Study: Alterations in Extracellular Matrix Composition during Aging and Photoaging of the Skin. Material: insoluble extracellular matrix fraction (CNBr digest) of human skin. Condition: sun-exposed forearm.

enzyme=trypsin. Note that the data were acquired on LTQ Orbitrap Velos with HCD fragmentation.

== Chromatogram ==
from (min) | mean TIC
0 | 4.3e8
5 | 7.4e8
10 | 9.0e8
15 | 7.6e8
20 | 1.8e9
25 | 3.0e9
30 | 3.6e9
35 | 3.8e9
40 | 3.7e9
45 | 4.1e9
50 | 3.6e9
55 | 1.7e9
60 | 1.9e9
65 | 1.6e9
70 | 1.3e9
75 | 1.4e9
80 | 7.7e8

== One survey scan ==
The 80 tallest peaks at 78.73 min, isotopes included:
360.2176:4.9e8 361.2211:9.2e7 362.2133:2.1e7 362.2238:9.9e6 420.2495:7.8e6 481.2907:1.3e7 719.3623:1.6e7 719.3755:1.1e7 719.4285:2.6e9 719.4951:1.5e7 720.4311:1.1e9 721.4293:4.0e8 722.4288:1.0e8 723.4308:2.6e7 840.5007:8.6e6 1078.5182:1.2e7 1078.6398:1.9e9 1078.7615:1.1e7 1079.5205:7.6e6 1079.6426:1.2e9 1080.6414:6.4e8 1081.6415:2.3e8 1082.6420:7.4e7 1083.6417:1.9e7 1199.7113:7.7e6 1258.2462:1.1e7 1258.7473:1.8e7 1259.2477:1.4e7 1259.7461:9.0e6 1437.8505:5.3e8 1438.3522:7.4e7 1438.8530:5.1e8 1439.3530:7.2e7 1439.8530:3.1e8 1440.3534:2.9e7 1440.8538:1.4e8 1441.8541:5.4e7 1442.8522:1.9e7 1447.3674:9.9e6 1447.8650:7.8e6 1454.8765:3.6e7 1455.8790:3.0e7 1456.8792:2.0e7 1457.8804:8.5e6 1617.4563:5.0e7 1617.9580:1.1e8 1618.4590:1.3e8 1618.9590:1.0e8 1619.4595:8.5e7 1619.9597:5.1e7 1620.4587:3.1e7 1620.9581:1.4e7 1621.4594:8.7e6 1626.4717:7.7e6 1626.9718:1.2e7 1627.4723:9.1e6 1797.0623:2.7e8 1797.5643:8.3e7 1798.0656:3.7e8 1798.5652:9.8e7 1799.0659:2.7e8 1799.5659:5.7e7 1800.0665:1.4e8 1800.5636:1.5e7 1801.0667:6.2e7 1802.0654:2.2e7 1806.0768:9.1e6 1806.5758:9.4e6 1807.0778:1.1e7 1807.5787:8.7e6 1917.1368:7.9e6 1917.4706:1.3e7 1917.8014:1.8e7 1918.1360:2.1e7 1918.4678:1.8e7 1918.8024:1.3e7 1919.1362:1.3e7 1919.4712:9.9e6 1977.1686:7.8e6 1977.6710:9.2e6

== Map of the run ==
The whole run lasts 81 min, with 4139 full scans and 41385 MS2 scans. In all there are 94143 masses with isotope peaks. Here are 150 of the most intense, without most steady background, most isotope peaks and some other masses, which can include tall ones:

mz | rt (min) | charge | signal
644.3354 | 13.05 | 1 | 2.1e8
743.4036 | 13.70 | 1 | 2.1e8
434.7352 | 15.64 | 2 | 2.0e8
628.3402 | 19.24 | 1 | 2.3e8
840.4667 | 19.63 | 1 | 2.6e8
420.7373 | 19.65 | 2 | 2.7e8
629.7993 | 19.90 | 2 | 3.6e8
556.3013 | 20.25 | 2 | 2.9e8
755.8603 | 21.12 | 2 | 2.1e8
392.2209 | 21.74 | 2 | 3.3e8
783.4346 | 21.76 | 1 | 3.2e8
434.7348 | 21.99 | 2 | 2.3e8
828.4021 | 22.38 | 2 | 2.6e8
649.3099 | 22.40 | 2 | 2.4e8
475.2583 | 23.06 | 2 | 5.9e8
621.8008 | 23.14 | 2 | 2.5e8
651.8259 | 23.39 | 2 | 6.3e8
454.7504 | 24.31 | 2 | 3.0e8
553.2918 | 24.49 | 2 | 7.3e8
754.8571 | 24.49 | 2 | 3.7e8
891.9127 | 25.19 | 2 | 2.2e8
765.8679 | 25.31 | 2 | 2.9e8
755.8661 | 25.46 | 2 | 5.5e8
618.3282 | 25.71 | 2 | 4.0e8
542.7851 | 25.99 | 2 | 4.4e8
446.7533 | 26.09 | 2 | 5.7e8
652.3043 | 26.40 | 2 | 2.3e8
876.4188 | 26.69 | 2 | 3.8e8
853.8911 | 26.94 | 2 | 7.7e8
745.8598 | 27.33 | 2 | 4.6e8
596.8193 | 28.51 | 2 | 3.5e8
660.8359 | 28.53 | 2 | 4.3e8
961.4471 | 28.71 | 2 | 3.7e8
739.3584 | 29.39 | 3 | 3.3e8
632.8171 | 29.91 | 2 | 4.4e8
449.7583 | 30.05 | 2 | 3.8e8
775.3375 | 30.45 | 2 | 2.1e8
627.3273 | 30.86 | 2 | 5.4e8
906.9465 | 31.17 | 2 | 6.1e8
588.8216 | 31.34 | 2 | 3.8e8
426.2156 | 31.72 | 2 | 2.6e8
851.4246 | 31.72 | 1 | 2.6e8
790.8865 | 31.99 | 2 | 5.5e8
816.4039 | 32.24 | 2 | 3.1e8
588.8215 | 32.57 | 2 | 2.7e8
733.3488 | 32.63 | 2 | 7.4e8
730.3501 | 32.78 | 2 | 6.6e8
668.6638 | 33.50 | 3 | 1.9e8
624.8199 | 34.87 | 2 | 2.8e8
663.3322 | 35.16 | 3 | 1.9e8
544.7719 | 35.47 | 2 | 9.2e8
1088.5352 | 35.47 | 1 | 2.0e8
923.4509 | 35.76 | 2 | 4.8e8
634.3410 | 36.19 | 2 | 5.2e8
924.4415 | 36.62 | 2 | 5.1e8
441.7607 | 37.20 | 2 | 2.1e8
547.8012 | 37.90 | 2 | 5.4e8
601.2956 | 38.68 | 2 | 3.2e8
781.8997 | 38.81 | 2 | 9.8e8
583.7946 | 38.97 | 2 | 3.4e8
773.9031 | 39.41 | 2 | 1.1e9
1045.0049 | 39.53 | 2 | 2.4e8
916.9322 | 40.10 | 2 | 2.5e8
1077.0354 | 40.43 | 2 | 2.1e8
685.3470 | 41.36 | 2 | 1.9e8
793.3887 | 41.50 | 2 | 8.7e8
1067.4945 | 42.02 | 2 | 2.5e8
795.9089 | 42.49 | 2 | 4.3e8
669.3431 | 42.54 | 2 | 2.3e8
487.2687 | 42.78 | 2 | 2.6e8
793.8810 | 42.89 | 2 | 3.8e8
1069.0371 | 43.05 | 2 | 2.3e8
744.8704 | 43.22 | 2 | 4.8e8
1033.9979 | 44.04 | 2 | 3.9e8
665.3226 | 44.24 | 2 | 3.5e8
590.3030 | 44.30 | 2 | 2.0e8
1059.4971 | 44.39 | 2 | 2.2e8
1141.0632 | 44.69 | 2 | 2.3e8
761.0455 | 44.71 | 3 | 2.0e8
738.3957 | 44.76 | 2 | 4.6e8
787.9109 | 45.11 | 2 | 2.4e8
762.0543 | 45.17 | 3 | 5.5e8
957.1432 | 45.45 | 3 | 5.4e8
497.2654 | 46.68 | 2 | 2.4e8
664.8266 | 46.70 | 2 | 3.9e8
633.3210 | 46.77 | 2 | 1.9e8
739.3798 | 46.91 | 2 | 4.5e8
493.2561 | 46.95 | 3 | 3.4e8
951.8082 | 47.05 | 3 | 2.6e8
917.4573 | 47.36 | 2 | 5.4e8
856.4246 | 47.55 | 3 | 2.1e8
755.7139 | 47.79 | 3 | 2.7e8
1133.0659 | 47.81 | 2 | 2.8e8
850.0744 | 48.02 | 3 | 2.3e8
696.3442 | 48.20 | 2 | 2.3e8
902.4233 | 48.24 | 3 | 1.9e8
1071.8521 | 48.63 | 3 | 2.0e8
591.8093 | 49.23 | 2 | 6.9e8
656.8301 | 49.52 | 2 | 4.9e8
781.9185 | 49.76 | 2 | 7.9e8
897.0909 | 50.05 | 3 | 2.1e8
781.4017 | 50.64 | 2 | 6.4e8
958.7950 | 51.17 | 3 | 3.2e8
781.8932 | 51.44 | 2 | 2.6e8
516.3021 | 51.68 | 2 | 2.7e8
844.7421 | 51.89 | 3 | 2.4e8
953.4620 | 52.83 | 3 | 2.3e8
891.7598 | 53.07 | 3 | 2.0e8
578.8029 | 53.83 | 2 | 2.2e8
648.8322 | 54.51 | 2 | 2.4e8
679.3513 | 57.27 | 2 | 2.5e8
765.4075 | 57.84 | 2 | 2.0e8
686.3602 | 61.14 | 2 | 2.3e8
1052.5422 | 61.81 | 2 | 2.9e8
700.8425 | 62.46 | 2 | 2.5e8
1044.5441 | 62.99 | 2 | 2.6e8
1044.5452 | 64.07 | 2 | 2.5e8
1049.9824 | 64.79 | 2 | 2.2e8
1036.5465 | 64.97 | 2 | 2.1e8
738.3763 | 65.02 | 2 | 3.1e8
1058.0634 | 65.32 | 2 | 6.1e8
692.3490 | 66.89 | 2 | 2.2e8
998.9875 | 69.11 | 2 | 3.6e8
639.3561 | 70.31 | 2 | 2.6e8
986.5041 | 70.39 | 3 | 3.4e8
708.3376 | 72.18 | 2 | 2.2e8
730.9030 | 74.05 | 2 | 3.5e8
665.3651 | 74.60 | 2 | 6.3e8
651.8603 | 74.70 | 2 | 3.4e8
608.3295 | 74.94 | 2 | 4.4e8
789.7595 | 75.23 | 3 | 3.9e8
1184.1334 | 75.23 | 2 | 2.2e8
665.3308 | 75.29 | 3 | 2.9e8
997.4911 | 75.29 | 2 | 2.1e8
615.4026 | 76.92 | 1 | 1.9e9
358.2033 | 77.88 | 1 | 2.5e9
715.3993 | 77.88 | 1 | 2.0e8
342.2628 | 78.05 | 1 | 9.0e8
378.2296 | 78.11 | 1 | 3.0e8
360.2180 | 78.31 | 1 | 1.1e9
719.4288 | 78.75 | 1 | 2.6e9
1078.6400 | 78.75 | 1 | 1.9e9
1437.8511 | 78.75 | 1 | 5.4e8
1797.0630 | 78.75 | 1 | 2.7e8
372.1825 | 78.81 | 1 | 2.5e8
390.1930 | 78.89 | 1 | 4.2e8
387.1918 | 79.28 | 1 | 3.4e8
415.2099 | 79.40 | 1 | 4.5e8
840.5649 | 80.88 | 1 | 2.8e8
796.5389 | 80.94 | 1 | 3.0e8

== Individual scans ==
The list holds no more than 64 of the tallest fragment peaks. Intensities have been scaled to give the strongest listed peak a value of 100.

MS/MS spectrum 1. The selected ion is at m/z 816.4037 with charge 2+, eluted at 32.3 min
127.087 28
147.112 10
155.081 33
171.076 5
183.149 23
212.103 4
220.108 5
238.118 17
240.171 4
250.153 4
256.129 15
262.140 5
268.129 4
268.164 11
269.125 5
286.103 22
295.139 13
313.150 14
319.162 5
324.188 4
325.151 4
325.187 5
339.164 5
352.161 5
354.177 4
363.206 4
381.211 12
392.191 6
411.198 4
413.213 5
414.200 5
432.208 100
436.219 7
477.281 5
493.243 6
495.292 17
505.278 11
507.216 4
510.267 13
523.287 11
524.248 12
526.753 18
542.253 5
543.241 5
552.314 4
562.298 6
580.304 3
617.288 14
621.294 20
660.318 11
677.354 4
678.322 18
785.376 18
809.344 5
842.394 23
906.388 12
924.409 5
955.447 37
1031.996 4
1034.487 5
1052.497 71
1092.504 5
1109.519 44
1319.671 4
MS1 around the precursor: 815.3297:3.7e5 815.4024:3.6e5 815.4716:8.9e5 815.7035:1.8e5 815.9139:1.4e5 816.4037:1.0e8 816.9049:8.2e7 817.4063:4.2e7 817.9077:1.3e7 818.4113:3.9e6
Suggested sequence: GPTGPIGPP[+15.9949]GPAGQP[+15.9949]GDK
Confidence: 0.90
Interpreted peaks: [(432.208, "y4"), (1052.497, "y11"), (1109.519, "y12"), (955.447, "y10"), (155.081, "b2"), (127.087, "a2"), (842.394, "y9"), (286.103, "int(P[+15.9949]GD)"), (526.753, "y11^2"), (785.376, "y8"), (495.292, "a6"), (238.118, "b3-H2O"), (256.129, "b3"), (617.288, "y6"), (313.150, "b4"), (295.139, "b4-H2O"), (524.248, "int(P[+15.9949]GPAGQ)"), (381.211, "int(IGPP[+15.9949])"), (523.287, "b6"), (505.278, "b6-H2O"), (268.164, "int(GPI)"), (147.112, "y1"), (436.219, "int(PP[+15.9949]GPA)"), (392.191, "b5-H2O"), (562.298, "b7-H2O"), (493.243, "int(PP[+15.9949]GPAG)"), (542.253, "y5-H2O"), (319.162, "y3"), (414.200, "y4-H2O"), (339.164, "int(P[+15.9949]GPA)"), (171.076, "int(P[+15.9949]G)"), (262.140, "y2"), (543.241, "y5-NH3"), (325.187, "int(GPIG)"), (1034.487, "y11-H2O"), (354.177, "int(PAGQ)"), (325.151, "int(GPP[+15.9949]G)"), (268.129, "int(GPP[+15.9949])"), (677.354, "b8"), (552.314, "a7"), (580.304, "b7")]

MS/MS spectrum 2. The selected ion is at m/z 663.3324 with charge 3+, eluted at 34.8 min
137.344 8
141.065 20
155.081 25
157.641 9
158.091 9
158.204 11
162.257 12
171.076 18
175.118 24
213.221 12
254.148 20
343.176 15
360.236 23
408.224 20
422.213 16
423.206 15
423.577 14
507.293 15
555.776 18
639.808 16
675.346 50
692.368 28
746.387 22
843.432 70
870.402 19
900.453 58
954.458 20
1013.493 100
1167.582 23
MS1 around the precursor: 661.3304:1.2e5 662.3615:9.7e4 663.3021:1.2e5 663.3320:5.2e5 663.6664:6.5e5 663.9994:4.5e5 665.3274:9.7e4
Suggested sequence: GEPGPVGVQGPP[+15.9949]GPAGEEGKR
Confidence: 0.40
Interpreted peaks: [(1013.493, "y10"), (843.432, "y8"), (900.453, "y9"), (675.346, "y6"), (155.081, "int(PG)"), (175.118, "y1"), (1167.582, "y12"), (360.236, "y3"), (746.387, "y7"), (408.224, "int(PGPVG)"), (254.148, "int(GPV)"), (171.076, "int(P[+15.9949]G)"), (555.776, "y11^2"), (422.213, "y8^2"), (639.808, "y13-NH3^2"), (507.293, "int(PGPVGV)"), (158.091, "y1-NH3")]

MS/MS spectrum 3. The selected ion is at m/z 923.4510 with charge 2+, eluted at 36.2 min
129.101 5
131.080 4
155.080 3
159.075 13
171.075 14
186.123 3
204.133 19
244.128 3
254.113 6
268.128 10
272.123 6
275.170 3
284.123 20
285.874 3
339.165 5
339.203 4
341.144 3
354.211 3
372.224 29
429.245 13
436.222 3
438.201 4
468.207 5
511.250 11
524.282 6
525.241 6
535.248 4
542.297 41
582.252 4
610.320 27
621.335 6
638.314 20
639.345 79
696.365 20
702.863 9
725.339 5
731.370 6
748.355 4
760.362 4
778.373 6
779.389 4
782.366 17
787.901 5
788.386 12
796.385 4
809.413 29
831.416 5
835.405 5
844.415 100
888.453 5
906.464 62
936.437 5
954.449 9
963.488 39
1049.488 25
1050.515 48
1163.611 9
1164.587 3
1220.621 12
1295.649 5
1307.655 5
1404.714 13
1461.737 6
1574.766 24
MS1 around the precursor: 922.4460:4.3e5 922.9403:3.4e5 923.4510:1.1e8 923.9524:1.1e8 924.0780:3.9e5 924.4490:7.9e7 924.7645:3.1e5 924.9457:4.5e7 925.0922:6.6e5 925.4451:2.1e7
Suggested sequence: TGP[+15.9949]P[+15.9949]GPSGISGPP[+15.9949]GPP[+15.9949]GPAGK
Confidence: 0.90
Interpreted peaks: [(844.415, "y19^2"), (639.345, "y7"), (906.464, "y10"), (1050.515, "y12"), (542.297, "y6"), (963.488, "y11"), (809.413, "y9"), (372.224, "y4"), (1574.766, "y18"), (284.123, "int(GP[+15.9949]P[+15.9949])"), (696.365, "y8"), (204.133, "y2"), (171.075, "int(GP[+15.9949])"), (1404.714, "y16"), (159.075, "b2"), (429.245, "y5"), (1220.621, "y14"), (268.128, "int(P[+15.9949]GP)"), (702.863, "y16^2"), (1163.611, "y13"), (778.373, "b9-H2O"), (1461.737, "y17"), (272.123, "b3"), (254.113, "b3-H2O"), (731.370, "y17^2"), (835.405, "y19-H2O^2"), (129.101, "y1-H2O"), (468.207, "int(P[+15.9949]P[+15.9949]GPS)"), (339.165, "int(P[+15.9949]GPA)"), (787.901, "y18^2"), (1307.655, "y15"), (779.389, "y18-NH3^2"), (535.248, "int(PP[+15.9949]GPP[+15.9949]G)"), (131.080, "a2"), (796.385, "b9"), (186.123, "y2-H2O"), (341.144, "int(GP[+15.9949]P[+15.9949]G)"), (244.128, "a3"), (155.080, "int(GP)"), (275.170, "y3"), (354.211, "y4-H2O")]

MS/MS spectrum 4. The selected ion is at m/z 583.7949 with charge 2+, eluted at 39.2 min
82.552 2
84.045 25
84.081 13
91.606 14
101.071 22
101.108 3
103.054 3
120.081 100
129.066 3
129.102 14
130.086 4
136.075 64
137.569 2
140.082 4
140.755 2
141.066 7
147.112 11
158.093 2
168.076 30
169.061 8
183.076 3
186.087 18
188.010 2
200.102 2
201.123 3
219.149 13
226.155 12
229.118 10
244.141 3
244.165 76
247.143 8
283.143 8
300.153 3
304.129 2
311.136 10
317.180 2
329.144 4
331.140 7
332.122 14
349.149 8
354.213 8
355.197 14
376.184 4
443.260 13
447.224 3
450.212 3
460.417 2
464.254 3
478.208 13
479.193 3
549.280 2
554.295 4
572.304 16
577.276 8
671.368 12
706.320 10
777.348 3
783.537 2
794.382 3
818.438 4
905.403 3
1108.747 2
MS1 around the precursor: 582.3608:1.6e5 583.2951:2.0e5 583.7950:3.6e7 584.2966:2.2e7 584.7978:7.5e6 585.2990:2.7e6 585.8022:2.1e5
Suggested sequence: QGYFVEAQPK
Confidence: 0.99
Interpreted peaks: [(120.081, "imm F"), (244.165, "y2"), (136.075, "imm Y"), (168.076, "b2-H2O"), (84.045, "imm E-H2O"), (101.071, "a1"), (186.087, "b2"), (572.304, "y5"), (129.102, "y1-H2O"), (332.122, "b3-NH3"), (355.197, "y3-NH3"), (84.081, "imm K-NH3"), (478.208, "b4-H2O"), (219.149, "int(FV-CO)"), (443.260, "y4"), (671.368, "y6"), (226.155, "y2-H2O"), (147.112, "y1"), (229.118, "int(VE)"), (706.320, "b6-H2O"), (311.136, "int(YF)"), (169.061, "b2-NH3"), (349.149, "b3"), (283.143, "int(YF-CO)"), (354.213, "y3-H2O"), (577.276, "b5-H2O"), (247.143, "int(FV)"), (331.140, "b3-H2O"), (130.086, "y1-NH3"), (818.438, "y7"), (554.295, "y5-H2O"), (329.144, "int(EAQ)"), (376.184, "int(FVE)"), (300.153, "int(VEA)"), (101.108, "imm K"), (447.224, "int(FVEA)"), (479.193, "b4-NH3"), (201.123, "int(VE-CO)"), (777.348, "b7-H2O"), (200.102, "int(AQ)"), (158.093, "a2")]

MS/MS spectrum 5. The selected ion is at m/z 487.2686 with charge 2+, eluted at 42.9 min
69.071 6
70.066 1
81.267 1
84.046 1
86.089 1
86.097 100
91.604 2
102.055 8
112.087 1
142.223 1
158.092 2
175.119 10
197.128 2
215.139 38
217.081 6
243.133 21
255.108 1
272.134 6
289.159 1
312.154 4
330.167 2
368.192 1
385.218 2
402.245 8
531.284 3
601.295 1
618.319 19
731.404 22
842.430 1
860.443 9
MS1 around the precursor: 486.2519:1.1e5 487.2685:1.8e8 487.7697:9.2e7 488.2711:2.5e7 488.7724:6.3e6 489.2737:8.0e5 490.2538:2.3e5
Suggested sequence: IEISELNR
Confidence: 0.99
Interpreted peaks: [(86.097, "imm L/I"), (215.139, "a2"), (731.404, "y6"), (243.133, "b2"), (618.319, "y5"), (175.119, "y1"), (860.443, "y7"), (402.245, "y3"), (102.055, "imm E"), (272.134, "y2-NH3"), (217.081, "int(SE)"), (312.154, "int(EIS-H2O)"), (531.284, "y4"), (330.167, "int(EIS)"), (158.092, "y1-NH3"), (385.218, "y3-NH3"), (112.087, "imm R-NH3"), (842.430, "y7-H2O"), (289.159, "y2"), (601.295, "y5-NH3")]

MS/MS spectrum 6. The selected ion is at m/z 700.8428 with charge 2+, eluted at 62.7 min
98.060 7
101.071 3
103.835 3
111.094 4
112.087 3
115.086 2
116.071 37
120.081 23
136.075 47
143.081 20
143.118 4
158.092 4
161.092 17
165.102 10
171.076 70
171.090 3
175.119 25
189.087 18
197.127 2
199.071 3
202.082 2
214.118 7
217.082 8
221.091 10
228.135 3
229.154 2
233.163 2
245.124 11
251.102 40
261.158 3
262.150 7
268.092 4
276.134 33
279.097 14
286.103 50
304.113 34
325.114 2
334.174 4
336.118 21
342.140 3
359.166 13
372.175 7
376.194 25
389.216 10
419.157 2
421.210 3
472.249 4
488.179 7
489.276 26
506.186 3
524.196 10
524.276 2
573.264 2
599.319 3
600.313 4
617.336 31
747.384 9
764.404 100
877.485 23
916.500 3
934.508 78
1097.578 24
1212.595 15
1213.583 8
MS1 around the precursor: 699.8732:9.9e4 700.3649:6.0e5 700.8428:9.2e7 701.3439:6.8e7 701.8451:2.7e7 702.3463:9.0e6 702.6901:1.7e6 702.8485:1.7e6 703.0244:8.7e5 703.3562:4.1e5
Suggested sequence: STDYGIFQINSR
Confidence: 0.99
Interpreted peaks: [(764.404, "y6"), (934.508, "y8"), (171.076, "b2-H2O"), (286.103, "b3-H2O"), (136.075, "imm Y"), (251.102, "int(DY-CO)"), (304.113, "b3"), (276.134, "int(FQ)"), (617.336, "y5"), (489.276, "y4"), (175.119, "y1"), (376.194, "y3"), (1097.578, "y9"), (877.485, "y7"), (120.081, "imm F"), (336.118, "int(DYG)"), (189.087, "b2"), (161.092, "a2"), (1212.595, "y10"), (279.097, "int(DY)"), (359.166, "y3-NH3"), (245.124, "y2-NH3"), (524.196, "b5"), (389.216, "int(IFQ)"), (221.091, "int(YG)"), (747.384, "y6-NH3"), (217.082, "int(TD)"), (262.150, "y2"), (158.092, "y1-NH3"), (600.313, "y5-NH3"), (472.249, "y4-NH3"), (334.174, "int(YGI)"), (261.158, "int(IF)"), (112.087, "imm R-NH3"), (199.071, "int(TD-H2O)"), (506.186, "b5-H2O"), (228.135, "int(IN)"), (599.319, "y5-H2O"), (101.071, "imm Q"), (916.500, "y8-H2O"), (202.082, "int(NS)"), (233.163, "int(IF-CO)")]

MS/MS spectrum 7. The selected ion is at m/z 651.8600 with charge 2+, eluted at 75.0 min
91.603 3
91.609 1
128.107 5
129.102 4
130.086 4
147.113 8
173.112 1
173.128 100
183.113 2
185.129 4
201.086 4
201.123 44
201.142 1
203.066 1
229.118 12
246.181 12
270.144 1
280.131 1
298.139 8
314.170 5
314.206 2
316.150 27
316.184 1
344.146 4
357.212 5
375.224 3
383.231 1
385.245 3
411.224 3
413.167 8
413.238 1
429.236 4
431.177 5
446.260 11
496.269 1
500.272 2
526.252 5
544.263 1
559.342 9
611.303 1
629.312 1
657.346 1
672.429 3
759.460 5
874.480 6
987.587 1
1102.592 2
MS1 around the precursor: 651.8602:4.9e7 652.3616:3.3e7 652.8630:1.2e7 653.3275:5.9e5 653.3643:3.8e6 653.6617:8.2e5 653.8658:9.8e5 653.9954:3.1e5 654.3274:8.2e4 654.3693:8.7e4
Suggested sequence: SLDLDSIIAEVK
Confidence: 0.99
Interpreted peaks: [(173.128, "a2"), (201.123, "b2"), (316.150, "b3"), (229.118, "int(LD)"), (246.181, "y2"), (446.260, "y4"), (559.342, "y5"), (298.139, "b3-H2O"), (147.113, "y1"), (874.480, "y8"), (357.212, "y3-H2O"), (526.252, "b5-H2O"), (431.177, "int(DLDS)"), (759.460, "y7"), (314.170, "int(IAE)"), (129.102, "y1-H2O"), (201.086, "int(AE)"), (429.236, "b4"), (344.146, "int(DLD)"), (130.086, "y1-NH3"), (185.129, "int(IA)"), (672.429, "y6"), (385.245, "int(SIIA)"), (375.224, "y3"), (411.224, "b4-H2O"), (183.113, "b2-H2O"), (1102.592, "y10"), (314.206, "int(SII)"), (203.066, "int(DS)"), (413.238, "int(IAEV)"), (544.263, "b5")]

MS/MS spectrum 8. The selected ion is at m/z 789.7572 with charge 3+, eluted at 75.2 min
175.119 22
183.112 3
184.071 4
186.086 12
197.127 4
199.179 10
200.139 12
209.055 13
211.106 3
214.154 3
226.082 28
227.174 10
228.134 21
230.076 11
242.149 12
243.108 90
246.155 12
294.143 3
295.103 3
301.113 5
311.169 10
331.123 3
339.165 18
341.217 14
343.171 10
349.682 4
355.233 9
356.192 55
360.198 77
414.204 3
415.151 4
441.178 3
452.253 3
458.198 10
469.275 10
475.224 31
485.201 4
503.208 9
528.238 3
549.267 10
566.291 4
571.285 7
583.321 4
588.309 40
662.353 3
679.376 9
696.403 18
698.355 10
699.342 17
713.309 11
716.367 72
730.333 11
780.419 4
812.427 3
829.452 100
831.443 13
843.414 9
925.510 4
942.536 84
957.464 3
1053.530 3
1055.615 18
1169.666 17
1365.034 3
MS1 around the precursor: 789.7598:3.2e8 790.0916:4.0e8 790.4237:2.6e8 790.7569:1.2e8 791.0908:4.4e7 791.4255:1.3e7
Suggested sequence: NQILNLTTDNANILLQIDNAR
Confidence: 0.99
Interpreted peaks: [(829.452, "y7"), (243.108, "b2"), (942.536, "y8"), (360.198, "y3"), (716.367, "y6"), (356.192, "b3"), (588.309, "y5"), (475.224, "y4"), (226.082, "b2-NH3"), (175.119, "y1"), (228.134, "int(LN)"), (696.403, "b6"), (1055.615, "y9"), (339.165, "b3-NH3"), (1169.666, "y10"), (699.342, "y6-NH3"), (341.217, "int(ILN)"), (200.139, "int(LN-CO)"), (186.086, "int(NA)"), (242.149, "int(QI)"), (246.155, "y2"), (230.076, "int(DN)"), (698.355, "y6-H2O"), (458.198, "y4-NH3"), (343.171, "y3-NH3"), (469.275, "b4"), (199.179, "int(IL-CO)"), (227.174, "int(IL)"), (679.376, "b6-NH3"), (355.233, "int(QIL)"), (571.285, "y5-NH3"), (301.113, "int(DNA)"), (566.291, "b5-NH3"), (925.510, "y8-NH3"), (780.419, "b7-NH3"), (583.321, "b5"), (349.682, "y6-H2O^2"), (452.253, "b4-NH3"), (331.123, "int(TDN)"), (214.154, "int(QI-CO)"), (812.427, "y7-NH3")]

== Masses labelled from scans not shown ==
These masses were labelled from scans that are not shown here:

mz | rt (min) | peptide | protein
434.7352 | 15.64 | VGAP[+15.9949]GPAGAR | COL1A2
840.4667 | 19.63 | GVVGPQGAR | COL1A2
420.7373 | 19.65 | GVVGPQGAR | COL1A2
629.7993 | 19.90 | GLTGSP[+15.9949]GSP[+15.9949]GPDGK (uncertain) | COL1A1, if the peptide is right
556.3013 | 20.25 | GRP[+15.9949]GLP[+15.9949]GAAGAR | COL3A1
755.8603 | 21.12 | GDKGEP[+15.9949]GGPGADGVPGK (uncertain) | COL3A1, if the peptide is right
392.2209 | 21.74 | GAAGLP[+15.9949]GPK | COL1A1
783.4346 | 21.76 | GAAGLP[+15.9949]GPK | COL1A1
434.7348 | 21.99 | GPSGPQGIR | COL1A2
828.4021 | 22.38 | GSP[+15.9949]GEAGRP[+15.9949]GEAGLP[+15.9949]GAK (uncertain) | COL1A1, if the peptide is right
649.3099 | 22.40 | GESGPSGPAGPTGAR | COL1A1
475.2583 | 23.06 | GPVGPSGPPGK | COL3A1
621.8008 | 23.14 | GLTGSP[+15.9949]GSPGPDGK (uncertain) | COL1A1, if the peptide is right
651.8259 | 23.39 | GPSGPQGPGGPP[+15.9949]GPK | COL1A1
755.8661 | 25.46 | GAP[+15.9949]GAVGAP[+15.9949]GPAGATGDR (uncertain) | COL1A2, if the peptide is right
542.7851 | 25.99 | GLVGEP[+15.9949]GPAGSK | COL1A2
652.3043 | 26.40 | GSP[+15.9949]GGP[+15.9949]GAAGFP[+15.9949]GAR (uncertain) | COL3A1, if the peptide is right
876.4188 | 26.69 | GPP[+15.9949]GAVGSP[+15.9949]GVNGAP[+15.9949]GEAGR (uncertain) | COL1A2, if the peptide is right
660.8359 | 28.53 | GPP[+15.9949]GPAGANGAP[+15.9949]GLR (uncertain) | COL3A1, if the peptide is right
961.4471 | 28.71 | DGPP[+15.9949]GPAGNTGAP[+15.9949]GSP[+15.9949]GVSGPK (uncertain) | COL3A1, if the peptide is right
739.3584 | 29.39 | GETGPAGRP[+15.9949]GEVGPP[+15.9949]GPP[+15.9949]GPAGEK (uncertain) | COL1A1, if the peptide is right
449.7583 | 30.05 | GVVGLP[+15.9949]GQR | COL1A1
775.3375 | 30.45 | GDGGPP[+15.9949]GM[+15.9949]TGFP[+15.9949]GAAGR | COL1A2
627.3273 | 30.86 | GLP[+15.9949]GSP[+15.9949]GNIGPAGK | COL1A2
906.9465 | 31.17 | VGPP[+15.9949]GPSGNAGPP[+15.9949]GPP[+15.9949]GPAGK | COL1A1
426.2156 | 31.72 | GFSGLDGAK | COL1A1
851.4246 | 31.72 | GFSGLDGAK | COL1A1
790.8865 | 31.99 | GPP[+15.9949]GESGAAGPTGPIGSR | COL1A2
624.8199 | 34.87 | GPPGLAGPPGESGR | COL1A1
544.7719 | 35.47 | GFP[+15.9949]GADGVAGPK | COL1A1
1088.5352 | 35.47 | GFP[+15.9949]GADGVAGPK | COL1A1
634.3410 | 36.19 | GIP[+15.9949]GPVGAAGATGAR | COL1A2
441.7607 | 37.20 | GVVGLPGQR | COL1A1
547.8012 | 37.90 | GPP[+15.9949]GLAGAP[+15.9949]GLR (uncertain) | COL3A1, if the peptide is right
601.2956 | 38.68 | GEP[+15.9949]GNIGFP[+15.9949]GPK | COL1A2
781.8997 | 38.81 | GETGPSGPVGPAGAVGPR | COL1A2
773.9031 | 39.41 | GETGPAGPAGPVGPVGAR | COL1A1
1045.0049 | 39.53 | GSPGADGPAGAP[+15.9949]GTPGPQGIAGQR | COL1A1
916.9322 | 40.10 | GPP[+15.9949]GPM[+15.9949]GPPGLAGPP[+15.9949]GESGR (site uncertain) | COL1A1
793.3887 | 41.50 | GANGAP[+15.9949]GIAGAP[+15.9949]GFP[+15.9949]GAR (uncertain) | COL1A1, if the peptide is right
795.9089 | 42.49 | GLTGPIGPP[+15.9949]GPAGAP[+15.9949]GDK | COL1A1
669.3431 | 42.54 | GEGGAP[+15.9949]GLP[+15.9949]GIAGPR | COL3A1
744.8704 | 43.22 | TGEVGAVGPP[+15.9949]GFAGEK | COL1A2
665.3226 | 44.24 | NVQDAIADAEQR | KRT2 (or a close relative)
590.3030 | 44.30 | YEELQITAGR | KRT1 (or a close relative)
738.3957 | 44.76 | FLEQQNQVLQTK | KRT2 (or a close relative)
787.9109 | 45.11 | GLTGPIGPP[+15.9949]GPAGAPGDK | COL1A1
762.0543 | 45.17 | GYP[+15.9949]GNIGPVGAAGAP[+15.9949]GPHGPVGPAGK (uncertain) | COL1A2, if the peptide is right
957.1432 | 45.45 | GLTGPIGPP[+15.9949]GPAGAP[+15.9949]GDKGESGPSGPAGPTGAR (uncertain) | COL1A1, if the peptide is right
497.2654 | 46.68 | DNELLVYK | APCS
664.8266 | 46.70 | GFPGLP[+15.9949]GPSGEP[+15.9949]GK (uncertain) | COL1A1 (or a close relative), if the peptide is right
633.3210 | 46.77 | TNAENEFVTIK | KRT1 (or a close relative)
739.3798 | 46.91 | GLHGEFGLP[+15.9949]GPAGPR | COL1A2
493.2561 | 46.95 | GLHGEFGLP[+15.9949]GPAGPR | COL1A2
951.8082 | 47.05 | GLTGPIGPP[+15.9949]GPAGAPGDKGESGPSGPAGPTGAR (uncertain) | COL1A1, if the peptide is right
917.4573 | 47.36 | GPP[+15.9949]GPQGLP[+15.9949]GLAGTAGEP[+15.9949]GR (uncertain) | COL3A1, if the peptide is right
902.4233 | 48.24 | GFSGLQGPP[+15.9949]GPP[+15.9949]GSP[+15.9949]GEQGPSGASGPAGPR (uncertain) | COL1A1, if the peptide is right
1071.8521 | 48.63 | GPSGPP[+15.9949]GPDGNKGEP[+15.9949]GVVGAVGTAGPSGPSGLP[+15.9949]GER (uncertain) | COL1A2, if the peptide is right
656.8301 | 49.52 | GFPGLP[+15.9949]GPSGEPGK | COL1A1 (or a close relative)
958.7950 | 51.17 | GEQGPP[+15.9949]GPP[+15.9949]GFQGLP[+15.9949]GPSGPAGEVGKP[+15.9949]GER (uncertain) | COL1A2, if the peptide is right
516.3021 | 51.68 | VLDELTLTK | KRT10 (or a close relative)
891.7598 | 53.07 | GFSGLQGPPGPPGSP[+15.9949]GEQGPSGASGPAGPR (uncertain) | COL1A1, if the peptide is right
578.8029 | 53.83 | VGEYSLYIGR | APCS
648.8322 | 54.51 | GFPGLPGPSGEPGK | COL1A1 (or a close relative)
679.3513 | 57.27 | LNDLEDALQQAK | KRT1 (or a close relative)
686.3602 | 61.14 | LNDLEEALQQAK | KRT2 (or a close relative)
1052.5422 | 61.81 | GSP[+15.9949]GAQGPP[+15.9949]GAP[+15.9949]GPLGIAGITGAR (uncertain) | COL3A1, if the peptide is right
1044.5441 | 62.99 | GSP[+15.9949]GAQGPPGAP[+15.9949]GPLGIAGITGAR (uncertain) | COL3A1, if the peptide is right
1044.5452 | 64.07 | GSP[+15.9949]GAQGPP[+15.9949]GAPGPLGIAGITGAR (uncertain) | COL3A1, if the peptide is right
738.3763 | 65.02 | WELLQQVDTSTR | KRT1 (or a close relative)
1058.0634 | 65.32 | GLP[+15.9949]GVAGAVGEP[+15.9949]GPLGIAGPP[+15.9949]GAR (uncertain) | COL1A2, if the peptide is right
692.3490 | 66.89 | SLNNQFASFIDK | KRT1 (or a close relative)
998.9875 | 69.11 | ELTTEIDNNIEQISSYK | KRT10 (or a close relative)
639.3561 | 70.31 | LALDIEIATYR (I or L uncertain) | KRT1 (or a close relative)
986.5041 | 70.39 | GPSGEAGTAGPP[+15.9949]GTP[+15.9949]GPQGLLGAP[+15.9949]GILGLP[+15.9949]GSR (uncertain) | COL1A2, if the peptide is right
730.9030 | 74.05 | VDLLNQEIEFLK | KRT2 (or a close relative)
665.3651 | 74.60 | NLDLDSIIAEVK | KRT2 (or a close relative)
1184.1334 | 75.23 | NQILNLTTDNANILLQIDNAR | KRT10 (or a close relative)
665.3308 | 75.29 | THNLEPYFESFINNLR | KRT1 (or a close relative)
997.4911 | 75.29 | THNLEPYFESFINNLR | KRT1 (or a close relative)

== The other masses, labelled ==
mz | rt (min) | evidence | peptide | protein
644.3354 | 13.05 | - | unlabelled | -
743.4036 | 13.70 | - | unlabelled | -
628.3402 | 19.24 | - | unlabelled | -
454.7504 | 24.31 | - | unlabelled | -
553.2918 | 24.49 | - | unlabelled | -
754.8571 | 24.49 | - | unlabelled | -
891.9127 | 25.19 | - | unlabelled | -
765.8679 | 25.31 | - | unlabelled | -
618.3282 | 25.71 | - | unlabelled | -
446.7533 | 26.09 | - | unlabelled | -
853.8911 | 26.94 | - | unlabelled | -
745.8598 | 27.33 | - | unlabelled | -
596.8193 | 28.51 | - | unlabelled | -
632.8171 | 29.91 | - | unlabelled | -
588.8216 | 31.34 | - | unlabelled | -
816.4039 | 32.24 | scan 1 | GPTGPIGPP[+15.9949]GPAGQP[+15.9949]GDK | COL3A1
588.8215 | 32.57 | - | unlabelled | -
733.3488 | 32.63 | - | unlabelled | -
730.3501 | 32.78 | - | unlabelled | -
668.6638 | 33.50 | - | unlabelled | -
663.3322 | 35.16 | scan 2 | GEPGPVGVQGPP[+15.9949]GPAGEEGKR (only a guess) | COL1A1, if the peptide is right
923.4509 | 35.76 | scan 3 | TGP[+15.9949]P[+15.9949]GPSGISGPP[+15.9949]GPP[+15.9949]GPAGK | COL1A2
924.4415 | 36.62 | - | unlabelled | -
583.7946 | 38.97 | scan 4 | QGYFVEAQPK | APCS
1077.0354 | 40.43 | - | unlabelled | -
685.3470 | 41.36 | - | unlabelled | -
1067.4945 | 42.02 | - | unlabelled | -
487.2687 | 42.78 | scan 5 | IEISELNR | KRT2 (or a close relative)
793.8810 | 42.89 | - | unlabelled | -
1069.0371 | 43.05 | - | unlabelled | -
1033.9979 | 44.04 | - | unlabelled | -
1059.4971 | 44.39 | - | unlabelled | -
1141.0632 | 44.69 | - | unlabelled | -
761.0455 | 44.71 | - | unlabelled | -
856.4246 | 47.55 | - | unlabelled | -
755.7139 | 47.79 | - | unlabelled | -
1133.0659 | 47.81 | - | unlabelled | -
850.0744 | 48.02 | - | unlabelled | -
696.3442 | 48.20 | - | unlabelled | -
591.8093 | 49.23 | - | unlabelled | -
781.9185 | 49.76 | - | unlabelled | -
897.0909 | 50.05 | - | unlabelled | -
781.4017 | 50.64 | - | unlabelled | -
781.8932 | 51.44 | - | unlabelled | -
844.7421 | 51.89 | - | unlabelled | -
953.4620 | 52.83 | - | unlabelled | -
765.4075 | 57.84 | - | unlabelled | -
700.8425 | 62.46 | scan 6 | STDYGIFQINSR | LYZ
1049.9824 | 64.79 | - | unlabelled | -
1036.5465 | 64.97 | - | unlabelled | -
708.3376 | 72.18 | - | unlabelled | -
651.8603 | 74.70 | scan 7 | SLDLDSIIAEVK | KRT1 (or a close relative)
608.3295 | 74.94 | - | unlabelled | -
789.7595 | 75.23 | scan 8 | NQILNLTTDNANILLQIDNAR | KRT10 (or a close relative)
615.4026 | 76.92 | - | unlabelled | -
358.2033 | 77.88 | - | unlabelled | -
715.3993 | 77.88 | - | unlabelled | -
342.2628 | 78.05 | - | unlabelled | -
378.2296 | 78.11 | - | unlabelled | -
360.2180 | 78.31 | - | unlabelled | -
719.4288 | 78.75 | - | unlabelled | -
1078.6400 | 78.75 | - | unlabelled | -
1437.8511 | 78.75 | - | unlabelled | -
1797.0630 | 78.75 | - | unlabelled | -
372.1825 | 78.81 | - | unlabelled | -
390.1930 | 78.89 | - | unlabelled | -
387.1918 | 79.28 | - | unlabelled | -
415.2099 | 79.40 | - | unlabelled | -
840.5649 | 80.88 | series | likely a PEG-type polymer or detergent, one of a series 44.026 Da apart in neutral mass | -
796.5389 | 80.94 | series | likely a PEG-type polymer or detergent, one of a series 44.026 Da apart in neutral mass | -

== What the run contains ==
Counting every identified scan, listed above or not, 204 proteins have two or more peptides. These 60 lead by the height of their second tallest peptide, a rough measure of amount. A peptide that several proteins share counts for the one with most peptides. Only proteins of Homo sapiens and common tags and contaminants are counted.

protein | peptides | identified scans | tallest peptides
Collagen alpha-1(I) chain (COL1A1, P02452) | 65 | 386 | 1.1e9 9.2e8 8.7e8
Collagen alpha-2(I) chain (COL1A2, P08123) | 64 | 288 | 9.8e8 6.1e8 5.5e8
Collagen alpha-1(III) chain (COL3A1, P02461) | 51 | 252 | 5.9e8 5.4e8 5.4e8
Keratin, type II cytoskeletal 2 epidermal (KRT2, P35908) | 50 | 135 | 6.3e8 4.6e8 3.5e8
Keratin, type I cytoskeletal 10 (KRT10, P13645) | 50 | 146 | 5.1e8 3.9e8 3.6e8
Keratin, type II cytoskeletal 1 (KRT1, P04264) | 34 | 92 | 3.4e8 3.1e8 2.9e8
Serum amyloid P-component (APCS, P02743) | 8 | 27 | 3.4e8 2.4e8 2.2e8
Trypsin (P00761, Sus scrofa), a common contaminant | 4 | 10 | 1.6e8 1.2e8 4.8e7
Keratin, type II cytoskeletal 5 (KRT5, P13647) | 25 | 40 | 1.3e8 1.1e8 1.1e8
Elastin (ELN, P15502) | 17 | 37 | 1.7e8 9.2e7 6.7e7
Neutrophil defensin 3 (DEFA3, P59666) (or a close relative) | 2 | 2 | 1.0e8 8.5e7
Lysozyme C (LYZ, P61626) | 11 | 19 | 2.5e8 6.5e7 2.4e7
Metalloproteinase inhibitor 3 (TIMP3, P35625) | 8 | 12 | 8.3e7 6.3e7 3.6e7
Protein S100-A9 (S100A9, P06702) | 5 | 10 | 7.9e7 5.9e7 1.2e7
Keratin, type I cytoskeletal 14 (KRT14, P02533) | 24 | 43 | 1.1e8 5.8e7 5.8e7
Cadherin-1 (CDH1, P12830) | 4 | 6 | 6.3e7 4.4e7 1.1e7
Collagen alpha-3(VI) chain (COL6A3, P12111) | 80 | 99 | 3.4e7 3.3e7 3.2e7
Vitronectin (VTN, P04004) | 9 | 21 | 1.1e8 3.3e7 3.3e7
Complement C3 (C3, P01024) | 4 | 6 | 3.9e7 3.1e7 1.1e7
Clusterin (CLU, P10909) | 10 | 11 | 1.3e8 2.6e7 1.1e7
Periostin (POSTN, Q15063) | 25 | 35 | 2.5e7 2.4e7 1.9e7
Collagen alpha-2(V) chain (COL5A2, P05997) | 11 | 14 | 3.1e7 2.4e7 1.9e7
Desmoplakin (DSP, P15924) | 67 | 75 | 2.3e7 2.2e7 1.8e7
Protein S100-A8 (S100A8, P05109) | 3 | 6 | 2.8e7 2.2e7 2.0e7
Filaggrin-2 (FLG2, Q5D862) | 6 | 7 | 1.1e8 2.1e7 4.3e6
Fibulin-2 (FBLN2, P98095) | 14 | 23 | 4.9e7 1.9e7 1.4e7
Transforming growth factor-beta-induced protein ig-h3 (TGFBI, Q15582) | 16 | 19 | 1.9e7 1.8e7 6.3e6
Collagen alpha-1(V) chain (COL5A1, P20908) | 8 | 13 | 3.5e7 1.8e7 1.2e7
Fibrillin-1 (FBN1, P35555) | 50 | 57 | 2.2e7 1.7e7 1.6e7
Collagen alpha-1(IV) chain (COL4A1, P02462) | 6 | 9 | 2.8e7 1.7e7 9.9e6
Collagen alpha-1(VI) chain (COL6A1, P12109) | 24 | 31 | 1.9e7 1.6e7 1.2e7
Fibulin-1 (FBLN1, P23142) | 19 | 25 | 2.0e7 1.5e7 1.4e7
Hemoglobin subunit beta (HBB, P68871) | 7 | 11 | 1.5e7 1.5e7 8.6e6
Serine protease HTRA1 (HTRA1, Q92743) | 7 | 9 | 1.7e7 1.5e7 7.8e6
Collagen alpha-2(IV) chain (COL4A2, P08572) | 14 | 22 | 2.6e7 1.4e7 1.3e7
Complement component C9 (C9, P02748) | 10 | 13 | 2.7e7 1.4e7 9.6e6
Decorin (DCN, P07585) | 9 | 13 | 3.6e7 1.4e7 5.5e6
Albumin (ALB, P02768) | 23 | 30 | 6.5e7 1.3e7 7.3e6
Immunoglobulin gamma-1 heavy chain (P0DOX5) (or a close relative) | 9 | 16 | 2.6e7 1.3e7 1.1e7
Keratin, type II cytoskeletal 1b (KRT77, Q7Z794) | 12 | 14 | 1.5e7 1.3e7 1.1e7
Actin, cytoplasmic 2 (ACTG1, P63261) | 11 | 13 | 1.4e7 1.3e7 1.1e7
Galectin-7 (LGALS7, P47929) | 7 | 10 | 1.5e7 1.3e7 1.2e7
Protein S100-A7 (S100A7, P31151) | 6 | 10 | 3.9e7 1.3e7 6.4e6
Histone H4 (H4C1, P62805) | 5 | 8 | 3.5e7 1.3e7 7.6e6
Antileukoproteinase (SLPI, P03973) | 4 | 7 | 2.1e7 1.3e7 2.7e6
Desmocollin-1 (DSC1, Q08554) | 12 | 15 | 1.5e7 1.2e7 6.7e6
Keratin, type II cytoskeletal 6A (KRT6A, P02538) | 12 | 14 | 2.0e7 1.2e7 1.2e7
Basement membrane-specific heparan sulfate proteoglycan core protein (HSPG2, P98160) | 51 | 58 | 1.7e7 1.1e7 1.1e7
Collagen alpha-2(VI) chain (COL6A2, P12110) | 13 | 19 | 1.4e7 1.1e7 1.1e7
Fibrinogen gamma chain (FGG, P02679) | 10 | 14 | 1.7e7 1.1e7 7.2e6
Isoform C of Fibulin-1 (FBLN1, P23142-4) | 5 | 6 | 1.2e7 1.1e7 2.6e6
Lumican (LUM, P51884) | 5 | 6 | 1.8e7 1.0e7 7.7e6
Keratin, type II cytoskeletal 78 (KRT78, Q8N1N4) | 7 | 8 | 1.0e7 9.4e6 3.4e6
Junction plakoglobin (JUP, P14923) | 11 | 16 | 1.1e7 9.3e6 9.2e6
Glyceraldehyde-3-phosphate dehydrogenase (GAPDH, P04406) | 5 | 5 | 9.3e6 8.5e6 5.1e6
Microfibril-associated glycoprotein 4 (MFAP4, P55083) | 3 | 5 | 9.4e6 8.5e6 2.1e6
Fatty acid-binding protein 5 (FABP5, Q01469) | 5 | 5 | 1.1e7 8.3e6 2.2e6
Vimentin (VIM, P08670) | 14 | 15 | 8.2e6 8.2e6 7.6e6
Keratin, type I cytoskeletal 9 (KRT9, P35527) | 12 | 15 | 8.4e6 8.2e6 8.0e6
Keratin, type I cytoskeletal 16 (KRT16, P08779) | 10 | 11 | 8.2e6 8.1e6 7.6e6